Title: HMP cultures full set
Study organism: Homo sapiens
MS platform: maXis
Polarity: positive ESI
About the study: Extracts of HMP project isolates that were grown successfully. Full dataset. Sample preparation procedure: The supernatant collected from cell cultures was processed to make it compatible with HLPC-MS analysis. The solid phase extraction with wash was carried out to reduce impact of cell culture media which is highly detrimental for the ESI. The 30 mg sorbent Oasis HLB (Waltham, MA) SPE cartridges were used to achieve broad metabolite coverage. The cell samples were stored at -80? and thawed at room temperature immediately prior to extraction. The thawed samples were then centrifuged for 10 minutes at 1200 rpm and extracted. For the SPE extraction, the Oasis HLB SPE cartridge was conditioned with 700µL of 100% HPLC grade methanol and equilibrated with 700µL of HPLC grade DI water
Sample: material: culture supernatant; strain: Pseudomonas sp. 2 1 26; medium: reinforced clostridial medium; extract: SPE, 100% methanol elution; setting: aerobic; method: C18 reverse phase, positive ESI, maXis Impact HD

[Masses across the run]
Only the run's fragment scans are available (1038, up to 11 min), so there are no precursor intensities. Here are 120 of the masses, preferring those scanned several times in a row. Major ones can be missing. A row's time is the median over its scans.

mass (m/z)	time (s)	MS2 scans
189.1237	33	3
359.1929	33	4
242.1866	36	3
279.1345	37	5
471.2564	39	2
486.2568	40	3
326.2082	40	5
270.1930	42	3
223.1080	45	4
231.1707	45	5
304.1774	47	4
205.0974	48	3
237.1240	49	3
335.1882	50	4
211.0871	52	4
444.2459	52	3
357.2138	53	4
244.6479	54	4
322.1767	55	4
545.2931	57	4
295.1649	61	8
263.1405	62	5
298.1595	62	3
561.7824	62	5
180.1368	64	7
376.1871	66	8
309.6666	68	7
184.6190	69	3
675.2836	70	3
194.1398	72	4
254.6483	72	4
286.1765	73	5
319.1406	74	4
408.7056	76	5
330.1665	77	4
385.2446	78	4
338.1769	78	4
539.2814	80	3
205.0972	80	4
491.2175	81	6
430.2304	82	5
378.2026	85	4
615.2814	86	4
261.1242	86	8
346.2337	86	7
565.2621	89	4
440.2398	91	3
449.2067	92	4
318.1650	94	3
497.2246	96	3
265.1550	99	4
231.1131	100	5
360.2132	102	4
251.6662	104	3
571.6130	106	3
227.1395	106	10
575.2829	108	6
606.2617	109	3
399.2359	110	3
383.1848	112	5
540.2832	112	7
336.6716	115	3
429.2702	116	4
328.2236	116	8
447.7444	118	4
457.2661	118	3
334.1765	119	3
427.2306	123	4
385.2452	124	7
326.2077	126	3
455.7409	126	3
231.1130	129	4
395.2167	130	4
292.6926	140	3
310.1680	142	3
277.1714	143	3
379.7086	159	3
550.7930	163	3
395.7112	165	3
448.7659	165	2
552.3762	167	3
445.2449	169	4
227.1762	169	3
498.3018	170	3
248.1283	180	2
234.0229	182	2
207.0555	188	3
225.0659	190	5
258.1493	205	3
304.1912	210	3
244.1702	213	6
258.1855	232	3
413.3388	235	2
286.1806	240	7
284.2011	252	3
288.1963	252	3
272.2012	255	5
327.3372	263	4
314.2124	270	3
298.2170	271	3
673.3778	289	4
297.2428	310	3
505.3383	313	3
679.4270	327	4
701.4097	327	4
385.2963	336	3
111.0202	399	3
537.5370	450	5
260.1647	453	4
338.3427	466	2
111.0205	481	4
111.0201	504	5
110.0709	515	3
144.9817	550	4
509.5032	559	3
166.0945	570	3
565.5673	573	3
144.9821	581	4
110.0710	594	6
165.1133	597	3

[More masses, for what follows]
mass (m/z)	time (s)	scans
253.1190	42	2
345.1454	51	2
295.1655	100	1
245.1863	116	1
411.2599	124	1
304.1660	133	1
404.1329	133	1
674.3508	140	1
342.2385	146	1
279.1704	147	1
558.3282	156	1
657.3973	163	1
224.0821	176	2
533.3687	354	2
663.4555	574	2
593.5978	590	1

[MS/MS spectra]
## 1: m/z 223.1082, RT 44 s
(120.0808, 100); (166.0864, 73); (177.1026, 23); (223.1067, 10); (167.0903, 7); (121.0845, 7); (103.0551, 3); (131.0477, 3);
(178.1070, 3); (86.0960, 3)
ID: [M+H]+ of Glycyl-L-phenylalanine (C11H14N2O3); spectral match. NCC(=O)NC(Cc1ccccc1)C(=O)O. Class: Organic acids and derivatives / Carboxylic acids and derivatives.
Fragment ions: 223.1067 = C11H15N2O3+ precursor | 177.1026 = C10H13N2O+ (loss of CH2O2) | 166.0864 = C9H12NO2+ (loss of C2H3NO) | 103.0551 = C8H7+

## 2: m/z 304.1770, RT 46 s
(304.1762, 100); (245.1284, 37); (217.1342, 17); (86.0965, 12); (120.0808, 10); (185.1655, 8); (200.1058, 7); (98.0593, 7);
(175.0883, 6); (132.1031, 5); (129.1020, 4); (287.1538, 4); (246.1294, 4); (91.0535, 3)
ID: Likely N=C(N)NCCCC1NC(=O)C(Cc2ccccc2)NC1=O or a close isomer (C15H21N5O2, [M+H]+). Confidence 0.75. Likely class: Carboxylic acids and derivatives.
Fragment ions: 304.1762 = C15H22N5O2+ precursor | 245.1284 = C14H17N2O2+ (loss of CH5N3) | 217.1342 = C13H17N2O+ (loss of C2H5N3O) | 200.1058 = C11H12N4+• | 129.1020 = C6H13N2O+ | 98.0593 = C5H8NO+ | 91.0535 = C7H7+ | 86.0965 = C5H12N+

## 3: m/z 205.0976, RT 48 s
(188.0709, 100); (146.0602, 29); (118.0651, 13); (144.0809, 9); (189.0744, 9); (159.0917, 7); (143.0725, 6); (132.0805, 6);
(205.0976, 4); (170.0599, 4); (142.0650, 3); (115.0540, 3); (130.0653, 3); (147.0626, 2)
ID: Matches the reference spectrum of Tryptophan. Formula C11H12N2O2, ion [M+H]+, structure NC(Cc1c[nH]c2ccccc12)C(=O)O. Alternative with the same formula: O=C(O)CNCc1c[nH]c2ccccc12.
Fragment ions: 205.0976 = C11H13N2O2+ precursor | 188.0709 = C11H10NO2+ (loss of NH3) | 170.0599 = C11H8NO+ (loss of H2O + NH3) | 159.0917 = C10H11N2+ (loss of CH2O2) | 146.0602 = C9H8NO+ (loss of C2H5NO) | 144.0809 = C10H10N+ (loss of CH3NO2) | 142.0650 = C10H8N+ (loss of CH5NO2) | 132.0805 = C9H10N+ (loss of C2H3NO2) | 130.0653 = C9H8N+ (loss of C2H5NO2) | 118.0651 = C8H8N+ (loss of C3H5NO2) | 115.0540 = C9H7+ (loss of C2H6N2O2)

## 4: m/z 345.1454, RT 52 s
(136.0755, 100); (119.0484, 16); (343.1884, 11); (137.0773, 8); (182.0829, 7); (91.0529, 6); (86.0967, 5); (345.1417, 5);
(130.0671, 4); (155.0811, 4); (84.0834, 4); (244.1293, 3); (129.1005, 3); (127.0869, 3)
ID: [M+H]+ of C18H20N2O5; a weak lead is Tyr-Tyr, NC(Cc1ccc(O)cc1)C(=O)NC(Cc1ccc(O)cc1)C(=O)O or something close to it. Confidence 0.65. Likely class: Carboxylic acids and derivatives.
Fragment ions: 345.1417 = C18H21N2O5+ precursor | 155.0811 = C7H11N2O2+ | 136.0755 = C8H10NO+ | 119.0484 = C8H7O+ | 86.0967 = C5H12N+

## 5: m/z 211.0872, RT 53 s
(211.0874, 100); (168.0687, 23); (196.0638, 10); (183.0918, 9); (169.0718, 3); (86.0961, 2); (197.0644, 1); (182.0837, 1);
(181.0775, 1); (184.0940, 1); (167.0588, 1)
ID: C13H10N2O, seen as [M+H]+; assigned to Pyocyanin, C[n+]1c2ccccc2nc2c([O-])cccc21. Confidence 0.90. Likely class: Diazanaphthalenes.
Chance of each structure for C13H10N2O [M+H]+: Pyocyanin, C[n+]1c2ccccc2nc2c([O-])cccc21: 0.90 | not listed: 0.10
Fragment ions: 211.0874 = C13H11N2O+ precursor | 196.0638 = C12H8N2O+• | 183.0918 = C12H11N2+ (loss of CO) | 168.0687 = C11H8N2+•

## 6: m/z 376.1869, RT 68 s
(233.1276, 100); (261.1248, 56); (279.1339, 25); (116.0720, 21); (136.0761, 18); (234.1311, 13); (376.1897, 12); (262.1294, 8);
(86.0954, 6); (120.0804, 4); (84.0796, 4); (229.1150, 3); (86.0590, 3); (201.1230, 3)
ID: Likely Pro-Tyr-Pro, O=C(NC(Cc1ccc(O)cc1)C(=O)N1CCCC1C(=O)O)C1CCCN1 or a close isomer (C19H25N3O5, [M+H]+). Confidence 0.73.
Fragment ions: 376.1897 = C19H26N3O5+ precursor | 279.1339 = C14H19N2O4+ (loss of C5H7NO) | 233.1276 = C13H17N2O2+ | 136.0761 = C8H10NO+

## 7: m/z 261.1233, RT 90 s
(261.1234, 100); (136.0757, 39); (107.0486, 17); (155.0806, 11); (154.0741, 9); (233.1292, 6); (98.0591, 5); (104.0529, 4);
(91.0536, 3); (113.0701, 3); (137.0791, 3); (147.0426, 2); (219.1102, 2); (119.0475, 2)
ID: Likely cyclo(tyrosyl-prolyl), O=C1NC(Cc2ccc(O)cc2)C(=O)N2CCCC12 or a close isomer (C14H16N2O3, [M+H]+). Confidence 0.83.
Fragment ions: 261.1234 = C14H17N2O3+ precursor | 233.1292 = C13H17N2O2+ (loss of CO) | 155.0806 = C7H11N2O2+ | 154.0741 = C7H10N2O2+• | 136.0757 = C8H10NO+ | 113.0701 = C5H9N2O+ | 107.0486 = C7H7O+ | 98.0591 = C5H8NO+ | 91.0536 = C7H7+

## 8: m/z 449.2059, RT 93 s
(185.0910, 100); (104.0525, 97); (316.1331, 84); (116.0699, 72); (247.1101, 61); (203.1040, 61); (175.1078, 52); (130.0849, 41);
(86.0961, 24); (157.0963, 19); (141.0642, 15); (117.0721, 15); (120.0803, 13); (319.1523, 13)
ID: Likely CSCCC(NC(=O)C(NC(=O)C(N)C(C)O)C(C)O)C(=O)N1CCCC1C(=O)O or a close isomer (C18H32N4O7S, [M+H]+). Confidence 0.76. Likely class: Carboxylic acids and derivatives.
Fragment ions: 319.1523 = C16H21N3O4+• | 316.1331 = C13H22N3O4S+ | 247.1101 = C10H19N2O3S+ | 185.0910 = C8H13N2O3+ | 175.1078 = C7H15N2O3+ | 157.0963 = C7H13N2O2+ | 116.0699 = C5H10NO2+ | 104.0525 = C4H10NS+ | 86.0961 = C5H12N+

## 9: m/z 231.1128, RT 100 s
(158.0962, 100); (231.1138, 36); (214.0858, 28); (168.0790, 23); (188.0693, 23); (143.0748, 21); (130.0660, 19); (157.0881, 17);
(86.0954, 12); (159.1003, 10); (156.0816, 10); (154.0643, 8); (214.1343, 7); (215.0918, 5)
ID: [M+H]+ of C13H14N2O2, probably Tetrahydroharman-3-carboxylic acid, CC1NC(C(=O)O)Cc2c1[nH]c1ccccc21. Confidence 0.80. Likely class: Harmala alkaloids. This scan alone may not settle the call.
Chance of each structure for C13H14N2O2 [M+H]+: Tetrahydroharman-3-carboxylic acid, CC1NC(C(=O)O)Cc2c1[nH]c1ccccc21: 0.80 | not listed: 0.20
Fragment ions: 231.1138 = C13H15N2O2+ precursor | 214.0858 = C13H12NO2+ (loss of NH3) | 158.0962 = C11H12N+ (loss of C2H3NO2) | 157.0881 = C11H11N+• | 156.0816 = C11H10N+ (loss of C2H5NO2) | 154.0643 = C11H8N+ (loss of C2H7NO2) | 130.0660 = C9H8N+ indolylmethyl (quinolinium)

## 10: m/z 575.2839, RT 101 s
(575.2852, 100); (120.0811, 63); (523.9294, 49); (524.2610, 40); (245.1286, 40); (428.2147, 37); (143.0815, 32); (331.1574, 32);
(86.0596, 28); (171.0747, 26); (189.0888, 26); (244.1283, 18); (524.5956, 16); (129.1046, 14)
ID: [M+H]+ of C27H38N6O8; a weak lead is NC(=O)CCC(NC(=O)C1CCCN1C(=O)C1CCCN1C(=O)C(N)Cc1ccccc1)C(=O)NC(CO)C(=O)O or something close to it. This scan alone may not settle the call. Confidence 0.70.
Fragment ions: 575.2852 = C27H39N6O8+ precursor | 428.2147 = C18H30N5O7+ | 331.1574 = C8H23N6O8+ | 245.1286 = C14H17N2O2+ | 244.1283 = C10H18N3O4+ | 189.0888 = C8H9N6+ | 171.0747 = C5H9N5O2+• | 143.0815 = C6H11N2O2+ | 86.0596 = C4H8NO+

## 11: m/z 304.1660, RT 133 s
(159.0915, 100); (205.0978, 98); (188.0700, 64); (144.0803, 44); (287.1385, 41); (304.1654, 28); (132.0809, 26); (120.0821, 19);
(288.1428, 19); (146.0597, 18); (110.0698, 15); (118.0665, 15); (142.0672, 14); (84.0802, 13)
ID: [M+H]+ of C16H21N3O3; a weak lead is tryptophylvaline, CC(C)C(NC(=O)C(N)Cc1c[nH]c2ccccc12)C(=O)O or something close to it. Confidence 0.55. Likely class: Carboxylic acids and derivatives.
Fragment ions: 304.1654 = C16H22N3O3+ precursor | 287.1385 = C16H19N2O3+ (loss of NH3) | 205.0978 = C11H13N2O2+ (loss of C5H9NO) | 188.0700 = C11H10NO2+ | 159.0915 = C10H11N2+ | 146.0597 = C9H8NO+ | 144.0803 = C10H10N+ | 132.0809 = C9H10N+ | 84.0802 = C5H10N+

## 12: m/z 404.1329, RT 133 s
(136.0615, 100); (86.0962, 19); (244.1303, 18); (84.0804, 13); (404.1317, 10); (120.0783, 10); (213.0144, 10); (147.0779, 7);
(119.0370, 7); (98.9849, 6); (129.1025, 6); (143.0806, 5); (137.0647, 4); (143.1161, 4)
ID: [M+H]+ of C14H22N5O7P; a weak lead is B-Factor, CCCCOP(=O)(O)OC1C(CO)OC(n2cnc3c(N)ncnc32)C1O or something close to it. Confidence 0.52. Likely class: Purine nucleotides.
Chance of each structure for C14H22N5O7P [M+H]+: B-Factor, CCCCOP(=O)(O)OC1C(CO)OC(n2cnc3c(N)ncnc32)C1O: 0.22 | CCCCOC1C(OP(=O)(O)O)C(CO)OC1n1cnc2c(N)ncnc21 (in silico): 0.08 | not listed: 0.70
Fragment ions: 404.1317 = C14H23N5O7P+ precursor | 143.0806 = C6H11N2O2+ | 136.0615 = C5H6N5+ | 129.1025 = C6H13N2O+ | 86.0962 = C5H12N+ | 84.0804 = C5H10N+

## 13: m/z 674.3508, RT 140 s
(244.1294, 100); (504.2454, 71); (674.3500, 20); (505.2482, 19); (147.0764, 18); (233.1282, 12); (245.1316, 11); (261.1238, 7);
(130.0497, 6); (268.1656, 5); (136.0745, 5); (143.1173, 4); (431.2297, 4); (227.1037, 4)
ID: [M+H]+ of C32H47N7O9; a weak lead is CC(N)C(=O)NC(C(=O)N1CCCC1C(=O)NC(Cc1ccc(O)cc1)C(=O)N1CCCC1C(=O)NC(CCC(N)=O)C(=O)O)C(C)C or something close to it. Confidence 0.51.
Fragment ions: 674.3500 = C32H48N7O9+ precursor | 504.2454 = C24H34N5O7+ | 268.1656 = C13H22N3O3+ | 261.1238 = C14H17N2O3+ | 233.1282 = C13H17N2O2+ | 147.0764 = C5H11N2O3+ | 143.1173 = C7H15N2O+ | 130.0497 = C5H8NO3+

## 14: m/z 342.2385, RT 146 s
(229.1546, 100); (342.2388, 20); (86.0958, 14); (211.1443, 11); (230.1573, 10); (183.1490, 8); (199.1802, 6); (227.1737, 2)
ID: [M+H]+ of C17H31N3O4: diprotin A, CCC(C)C(N)C(=O)N1CCCC1C(=O)NC(C(=O)O)C(C)CC, or an isomer much like it. Confidence 0.98. Likely class: Carboxylic acids and derivatives.
Chance of each structure for C17H31N3O4 [M+H]+: diprotin A, CCC(C)C(N)C(=O)N1CCCC1C(=O)NC(C(=O)O)C(C)CC: 0.20 | Leu-Pro-Ile, CCC(C)C(NC(=O)C1CCCN1C(=O)C(N)CC(C)C)C(=O)O: 0.07 | Ile-Pro-Leu, CCC(C)C(N)C(=O)N1CCCC1C(=O)NC(CC(C)C)C(=O)O: 0.06 | Leu-Pro-Leu, CC(C)CC(N)C(=O)N1CCCC1C(=O)NC(CC(C)C)C(=O)O: 0.05 | not listed: 0.62
Fragment ions: 342.2388 = C17H32N3O4+ precursor | 229.1546 = C11H21N2O3+ | 211.1443 = C11H19N2O2+ | 199.1802 = C11H23N2O+ | 183.1490 = C10H19N2O+ | 86.0958 = C5H12N+

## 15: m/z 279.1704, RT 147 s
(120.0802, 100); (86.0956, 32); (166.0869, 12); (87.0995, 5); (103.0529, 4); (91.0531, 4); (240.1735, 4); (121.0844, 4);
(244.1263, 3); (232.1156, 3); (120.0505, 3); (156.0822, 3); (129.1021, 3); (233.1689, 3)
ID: [M+H]+ of C15H22N2O3; a weak lead is Phenylalanylisoleucine, CCC(C)C(NC(=O)C(N)Cc1ccccc1)C(=O)O or something close to it. Confidence 0.54. Likely class: Carboxylic acids and derivatives. This scan alone may not settle the call.
Fragment ions: 166.0869 = C9H12NO2+ | 86.0956 = C5H12N+

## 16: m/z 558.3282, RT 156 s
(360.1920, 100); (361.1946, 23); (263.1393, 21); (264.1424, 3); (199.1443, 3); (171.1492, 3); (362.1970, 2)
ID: Likely CC(C)C(N)C(=O)NC(C(=O)N1CCCC1C(=O)N1CCCC1C(=O)NC(Cc1ccccc1)C(=O)O)C(C)C or a close isomer (C29H43N5O6, [M+H]+). Confidence 0.78. Likely class: Polypeptides.
Fragment ions: 360.1920 = C19H26N3O4+ | 263.1393 = C14H19N2O3+

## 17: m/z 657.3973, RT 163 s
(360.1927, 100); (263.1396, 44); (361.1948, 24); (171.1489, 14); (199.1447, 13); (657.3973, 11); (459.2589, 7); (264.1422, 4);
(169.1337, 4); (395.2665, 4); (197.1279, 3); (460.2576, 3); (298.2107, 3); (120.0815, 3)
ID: Likely CC(C)C(N)C(=O)NC(C(=O)NC(C(=O)N1CCCC1C(=O)N1CCCC1C(=O)NC(Cc1ccccc1)C(=O)O)C(C)C)C(C)C or a close isomer (C34H52N6O7, [M+H]+). Confidence 0.72. Likely class: Polypeptides.
Fragment ions: 657.3973 = C34H53N6O7+ precursor | 459.2589 = C24H35N4O5+ | 263.1396 = C14H19N2O3+ | 199.1447 = C10H19N2O2+ | 171.1489 = C9H19N2O+ | 169.1337 = C9H17N2O+

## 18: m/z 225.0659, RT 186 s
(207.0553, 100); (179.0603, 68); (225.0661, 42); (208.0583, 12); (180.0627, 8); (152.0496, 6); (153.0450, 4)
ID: [M+H]+ of phenazine-1-carboxylic acid (C13H8N2O2); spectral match. O=C(O)c1cccc2nc3ccccc3nc12. Belongs to Organoheterocyclic compounds > Diazanaphthalenes.
Fragment ions: 225.0661 = C13H9N2O2+ precursor | 207.0553 = C13H7N2O+ (loss of H2O) | 179.0603 = C12H7N2+ (loss of CH2O2) | 152.0496 = C11H6N+ (loss of C2H3NO2)

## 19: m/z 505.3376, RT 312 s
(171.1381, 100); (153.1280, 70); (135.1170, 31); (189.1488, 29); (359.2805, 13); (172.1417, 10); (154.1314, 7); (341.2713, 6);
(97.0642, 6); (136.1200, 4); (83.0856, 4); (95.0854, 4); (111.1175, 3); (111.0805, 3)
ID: Putatively Rha-C10-C10 (C26H48O9, [M+H]+): CC1OC(OC(CCCCCCC)CC(=O)OC(CCCCCCC)CC(=O)O)C(O)C(O)C1O Regioisomers cannot be ruled out by MS2.
Fragment ions: 189.1488 = C10H21O3+ | 171.1381 = C10H19O2+ | 153.1280 = C10H17O+ | 135.1170 = C10H15+ | 111.1175 = C8H15+ | 111.0805 = C7H11O+ | 97.0642 = C6H9O+ | 95.0854 = C7H11+ | 83.0856 = C6H11+

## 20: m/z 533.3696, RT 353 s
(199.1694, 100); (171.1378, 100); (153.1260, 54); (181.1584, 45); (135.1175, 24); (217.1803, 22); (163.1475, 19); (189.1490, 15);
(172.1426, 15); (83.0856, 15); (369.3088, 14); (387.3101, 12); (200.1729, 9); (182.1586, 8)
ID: [M+H]+ of C28H52O9; a weak lead is CCCCCCCCCC(CC(=O)OC(CCCCCCC)CC(=O)O)OC1OC(C)C(O)C(O)C1O or something close to it. Confidence 0.52. Likely class: Fatty Acyls.
Chance of each structure for C28H52O9 [M+H]+: CCCCCCCCCC(CC(=O)OC(CCCCCCC)CC(=O)O)OC1OC(C)C(O)C(O)C1O: 0.26 | CCCCCCCCCC(CC(=O)O)OC(=O)CC(CCCCCCC)OC1OC(C)C(O)C(O)C1O: 0.18 | not listed: 0.56
Fragment ions: 387.3101 = C22H43O5+ | 217.1803 = C12H25O3+ | 199.1694 = C12H23O2+ | 189.1490 = C10H21O3+ | 181.1584 = C12H21O+ | 171.1378 = C10H19O2+ | 163.1475 = C12H19+ | 135.1175 = C10H15+ | 83.0856 = C6H11+

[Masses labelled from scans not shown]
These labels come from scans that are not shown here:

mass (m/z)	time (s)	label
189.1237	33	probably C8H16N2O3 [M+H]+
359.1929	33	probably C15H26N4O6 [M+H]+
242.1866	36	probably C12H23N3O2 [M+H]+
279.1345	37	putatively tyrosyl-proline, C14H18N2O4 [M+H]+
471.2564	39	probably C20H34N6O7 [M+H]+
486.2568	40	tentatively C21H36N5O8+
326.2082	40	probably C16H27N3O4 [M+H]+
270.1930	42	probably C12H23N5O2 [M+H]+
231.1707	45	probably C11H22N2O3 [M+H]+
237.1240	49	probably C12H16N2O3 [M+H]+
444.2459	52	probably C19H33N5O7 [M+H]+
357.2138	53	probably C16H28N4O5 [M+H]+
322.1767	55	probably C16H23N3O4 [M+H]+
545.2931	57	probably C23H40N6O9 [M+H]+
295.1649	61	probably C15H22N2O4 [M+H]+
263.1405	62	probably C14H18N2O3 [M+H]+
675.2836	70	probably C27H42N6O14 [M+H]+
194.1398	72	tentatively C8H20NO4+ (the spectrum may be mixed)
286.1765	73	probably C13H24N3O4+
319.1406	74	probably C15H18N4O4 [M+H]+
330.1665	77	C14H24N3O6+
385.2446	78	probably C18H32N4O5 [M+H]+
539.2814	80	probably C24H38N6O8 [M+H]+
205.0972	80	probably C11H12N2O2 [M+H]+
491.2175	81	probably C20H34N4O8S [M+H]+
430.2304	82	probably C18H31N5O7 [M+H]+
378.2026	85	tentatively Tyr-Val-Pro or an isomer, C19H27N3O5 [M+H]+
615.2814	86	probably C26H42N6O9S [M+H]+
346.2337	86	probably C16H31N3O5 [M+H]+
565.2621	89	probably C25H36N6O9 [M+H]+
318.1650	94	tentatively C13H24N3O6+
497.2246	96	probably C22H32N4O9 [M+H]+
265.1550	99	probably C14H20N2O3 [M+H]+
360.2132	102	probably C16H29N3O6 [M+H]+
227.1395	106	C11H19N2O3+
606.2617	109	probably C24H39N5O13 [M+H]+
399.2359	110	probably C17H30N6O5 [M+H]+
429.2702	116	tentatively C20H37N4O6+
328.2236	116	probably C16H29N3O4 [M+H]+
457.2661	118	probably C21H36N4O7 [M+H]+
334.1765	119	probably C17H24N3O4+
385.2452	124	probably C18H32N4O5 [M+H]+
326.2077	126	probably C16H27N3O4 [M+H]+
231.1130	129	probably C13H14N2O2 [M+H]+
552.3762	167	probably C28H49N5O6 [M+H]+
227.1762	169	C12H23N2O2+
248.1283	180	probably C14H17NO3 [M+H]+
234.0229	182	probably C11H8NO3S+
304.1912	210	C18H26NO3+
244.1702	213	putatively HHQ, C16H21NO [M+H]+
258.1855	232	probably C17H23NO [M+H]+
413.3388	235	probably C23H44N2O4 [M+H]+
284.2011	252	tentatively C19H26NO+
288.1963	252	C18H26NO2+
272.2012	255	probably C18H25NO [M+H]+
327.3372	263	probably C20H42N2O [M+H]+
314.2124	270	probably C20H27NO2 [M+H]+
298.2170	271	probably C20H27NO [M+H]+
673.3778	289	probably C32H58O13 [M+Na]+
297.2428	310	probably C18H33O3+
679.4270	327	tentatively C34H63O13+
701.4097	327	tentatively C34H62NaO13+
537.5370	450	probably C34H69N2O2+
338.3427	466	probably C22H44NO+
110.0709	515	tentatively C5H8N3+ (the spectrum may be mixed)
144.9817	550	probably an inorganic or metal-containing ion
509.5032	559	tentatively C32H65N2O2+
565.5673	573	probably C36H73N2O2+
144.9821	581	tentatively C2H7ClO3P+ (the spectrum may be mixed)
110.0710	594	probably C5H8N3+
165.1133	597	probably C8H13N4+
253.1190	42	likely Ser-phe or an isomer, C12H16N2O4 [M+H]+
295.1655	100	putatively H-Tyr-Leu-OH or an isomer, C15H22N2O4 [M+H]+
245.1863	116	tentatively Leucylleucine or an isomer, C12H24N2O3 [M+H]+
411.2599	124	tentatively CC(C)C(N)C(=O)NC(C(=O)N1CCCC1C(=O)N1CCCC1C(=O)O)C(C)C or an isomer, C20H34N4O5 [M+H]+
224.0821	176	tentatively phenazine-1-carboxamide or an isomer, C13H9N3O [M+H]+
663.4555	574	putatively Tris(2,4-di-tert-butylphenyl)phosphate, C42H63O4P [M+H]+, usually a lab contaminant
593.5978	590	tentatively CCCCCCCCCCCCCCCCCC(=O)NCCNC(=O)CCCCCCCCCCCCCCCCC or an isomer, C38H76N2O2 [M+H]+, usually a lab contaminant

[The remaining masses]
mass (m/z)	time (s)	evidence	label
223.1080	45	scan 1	putatively Glycyl-L-phenylalanine, C11H14N2O3 [M+H]+
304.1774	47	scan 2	likely N=C(N)NCCCC1NC(=O)C(Cc2ccccc2)NC1=O or an isomer, C15H21N5O2 [M+H]+
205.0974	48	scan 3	putatively Tryptophan or an isomer, C11H12N2O2 [M+H]+
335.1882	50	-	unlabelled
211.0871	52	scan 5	Pyocyanin, C13H10N2O [M+H]+
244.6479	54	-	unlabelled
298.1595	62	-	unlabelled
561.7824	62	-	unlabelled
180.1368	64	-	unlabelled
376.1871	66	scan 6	likely Pro-Tyr-Pro or an isomer, C19H25N3O5 [M+H]+
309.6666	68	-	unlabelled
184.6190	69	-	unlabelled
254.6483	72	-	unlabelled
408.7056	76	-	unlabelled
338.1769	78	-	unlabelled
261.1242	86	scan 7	likely cyclo(tyrosyl-prolyl) or an isomer, C14H16N2O3 [M+H]+
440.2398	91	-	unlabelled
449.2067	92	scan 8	likely CSCCC(NC(=O)C(NC(=O)C(N)C(C)O)C(C)O)C(=O)N1CCCC1C(=O)O or an isomer, C18H32N4O7S [M+H]+
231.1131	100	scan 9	likely Tetrahydroharman-3-carboxylic acid, C13H14N2O2 [M+H]+
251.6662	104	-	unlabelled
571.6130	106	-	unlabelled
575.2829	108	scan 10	tentatively NC(=O)CCC(NC(=O)C1CCCN1C(=O)C1CCCN1C(=O)C(N)Cc1ccccc1)C(=O)NC(CO)C(=O)O or an isomer, C27H38N6O8 [M+H]+
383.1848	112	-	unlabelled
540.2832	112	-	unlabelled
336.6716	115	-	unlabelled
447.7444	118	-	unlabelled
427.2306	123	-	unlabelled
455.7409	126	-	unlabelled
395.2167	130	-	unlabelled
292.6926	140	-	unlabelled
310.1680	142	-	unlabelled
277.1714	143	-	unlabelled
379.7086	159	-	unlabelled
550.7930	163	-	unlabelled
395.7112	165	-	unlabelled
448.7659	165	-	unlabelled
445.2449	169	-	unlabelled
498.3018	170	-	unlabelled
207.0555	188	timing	probably [M+H-H2O]+ of the molecule that gives 225.0659 (putatively phenazine-1-carboxylic acid)
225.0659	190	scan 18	putatively phenazine-1-carboxylic acid, C13H8N2O2 [M+H]+
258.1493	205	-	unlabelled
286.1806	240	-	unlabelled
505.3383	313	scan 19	putatively Rha-C10-C10 or an isomer, C26H48O9 [M+H]+
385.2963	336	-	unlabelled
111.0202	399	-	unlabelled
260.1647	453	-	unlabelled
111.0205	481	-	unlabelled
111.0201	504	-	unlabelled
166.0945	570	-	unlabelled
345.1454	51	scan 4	tentatively Tyr-Tyr or an isomer, C18H20N2O5 [M+H]+
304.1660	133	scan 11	tentatively tryptophylvaline or an isomer, C16H21N3O3 [M+H]+
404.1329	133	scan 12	tentatively B-Factor or an isomer, C14H22N5O7P [M+H]+
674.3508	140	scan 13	tentatively CC(N)C(=O)NC(C(=O)N1CCCC1C(=O)NC(Cc1ccc(O)cc1)C(=O)N1CCCC1C(=O)NC(CCC(N)=O)C(=O)O)C(C)C or an isomer, C32H47N7O9 [M+H]+
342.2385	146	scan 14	diprotin A or an isomer, C17H31N3O4 [M+H]+
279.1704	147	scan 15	tentatively Phenylalanylisoleucine or an isomer, C15H22N2O3 [M+H]+
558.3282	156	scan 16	likely CC(C)C(N)C(=O)NC(C(=O)N1CCCC1C(=O)N1CCCC1C(=O)NC(Cc1ccccc1)C(=O)O)C(C)C or an isomer, C29H43N5O6 [M+H]+
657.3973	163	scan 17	likely CC(C)C(N)C(=O)NC(C(=O)NC(C(=O)N1CCCC1C(=O)N1CCCC1C(=O)NC(Cc1ccccc1)C(=O)O)C(C)C)C(C)C or an isomer, C34H52N6O7 [M+H]+
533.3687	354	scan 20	tentatively CCCCCCCCCC(CC(=O)OC(CCCCCCC)CC(=O)O)OC1OC(C)C(O)C(O)C1O or an isomer, C28H52O9 [M+H]+

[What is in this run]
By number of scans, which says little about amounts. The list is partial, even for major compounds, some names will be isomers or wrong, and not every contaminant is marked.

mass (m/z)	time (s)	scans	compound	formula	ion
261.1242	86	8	likely cyclo(tyrosyl-prolyl) or an isomer	C14H16N2O3	[M+H]+
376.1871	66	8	likely Pro-Tyr-Pro or an isomer	C19H25N3O5	[M+H]+
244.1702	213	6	putatively HHQ	C16H21NO	[M+H]+
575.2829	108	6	tentatively NC(=O)CCC(NC(=O)C1CCCN1C(=O)C1CCCN1C(=O)C(N)Cc1ccccc1)C(=O)NC(CO)C(=O)O or an isomer	C27H38N6O8	[M+H]+
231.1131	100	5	likely Tetrahydroharman-3-carboxylic acid	C13H14N2O2	[M+H]+
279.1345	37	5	putatively tyrosyl-proline	C14H18N2O4	[M+H]+
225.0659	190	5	putatively phenazine-1-carboxylic acid	C13H8N2O2	[M+H]+
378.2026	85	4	tentatively Tyr-Val-Pro or an isomer	C19H27N3O5	[M+H]+
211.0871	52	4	Pyocyanin	C13H10N2O	[M+H]+
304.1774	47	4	likely N=C(N)NCCCC1NC(=O)C(Cc2ccccc2)NC1=O or an isomer	C15H21N5O2	[M+H]+
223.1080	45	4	putatively Glycyl-L-phenylalanine	C11H14N2O3	[M+H]+
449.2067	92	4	likely CSCCC(NC(=O)C(NC(=O)C(N)C(C)O)C(C)O)C(=O)N1CCCC1C(=O)O or an isomer	C18H32N4O7S	[M+H]+
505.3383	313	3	putatively Rha-C10-C10 or an isomer	C26H48O9	[M+H]+
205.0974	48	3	putatively Tryptophan or an isomer	C11H12N2O2	[M+H]+
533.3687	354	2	tentatively CCCCCCCCCC(CC(=O)OC(CCCCCCC)CC(=O)O)OC1OC(C)C(O)C(O)C1O or an isomer	C28H52O9	[M+H]+
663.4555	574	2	putatively Tris(2,4-di-tert-butylphenyl)phosphate, usually a lab contaminant	C42H63O4P	[M+H]+
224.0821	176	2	tentatively phenazine-1-carboxamide or an isomer	C13H9N3O	[M+H]+
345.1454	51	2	tentatively Tyr-Tyr or an isomer	C18H20N2O5	[M+H]+
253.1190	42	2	likely Ser-phe or an isomer	C12H16N2O4	[M+H]+
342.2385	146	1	diprotin A or an isomer	C17H31N3O4	[M+H]+
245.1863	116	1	tentatively Leucylleucine or an isomer	C12H24N2O3	[M+H]+
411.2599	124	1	tentatively CC(C)C(N)C(=O)NC(C(=O)N1CCCC1C(=O)N1CCCC1C(=O)O)C(C)C or an isomer	C20H34N4O5	[M+H]+
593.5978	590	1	tentatively CCCCCCCCCCCCCCCCCC(=O)NCCNC(=O)CCCCCCCCCCCCCCCCC or an isomer, usually a lab contaminant	C38H76N2O2	[M+H]+
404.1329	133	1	tentatively B-Factor or an isomer	C14H22N5O7P	[M+H]+
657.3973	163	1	likely CC(C)C(N)C(=O)NC(C(=O)NC(C(=O)N1CCCC1C(=O)N1CCCC1C(=O)NC(Cc1ccccc1)C(=O)O)C(C)C)C(C)C or an isomer	C34H52N6O7	[M+H]+
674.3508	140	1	tentatively CC(N)C(=O)NC(C(=O)N1CCCC1C(=O)NC(Cc1ccc(O)cc1)C(=O)N1CCCC1C(=O)NC(CCC(N)=O)C(=O)O)C(C)C or an isomer	C32H47N7O9	[M+H]+
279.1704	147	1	tentatively Phenylalanylisoleucine or an isomer	C15H22N2O3	[M+H]+
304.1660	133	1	tentatively tryptophylvaline or an isomer	C16H21N3O3	[M+H]+
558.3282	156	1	likely CC(C)C(N)C(=O)NC(C(=O)N1CCCC1C(=O)N1CCCC1C(=O)NC(Cc1ccccc1)C(=O)O)C(C)C or an isomer	C29H43N5O6	[M+H]+
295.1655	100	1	putatively H-Tyr-Leu-OH or an isomer	C15H22N2O4	[M+H]+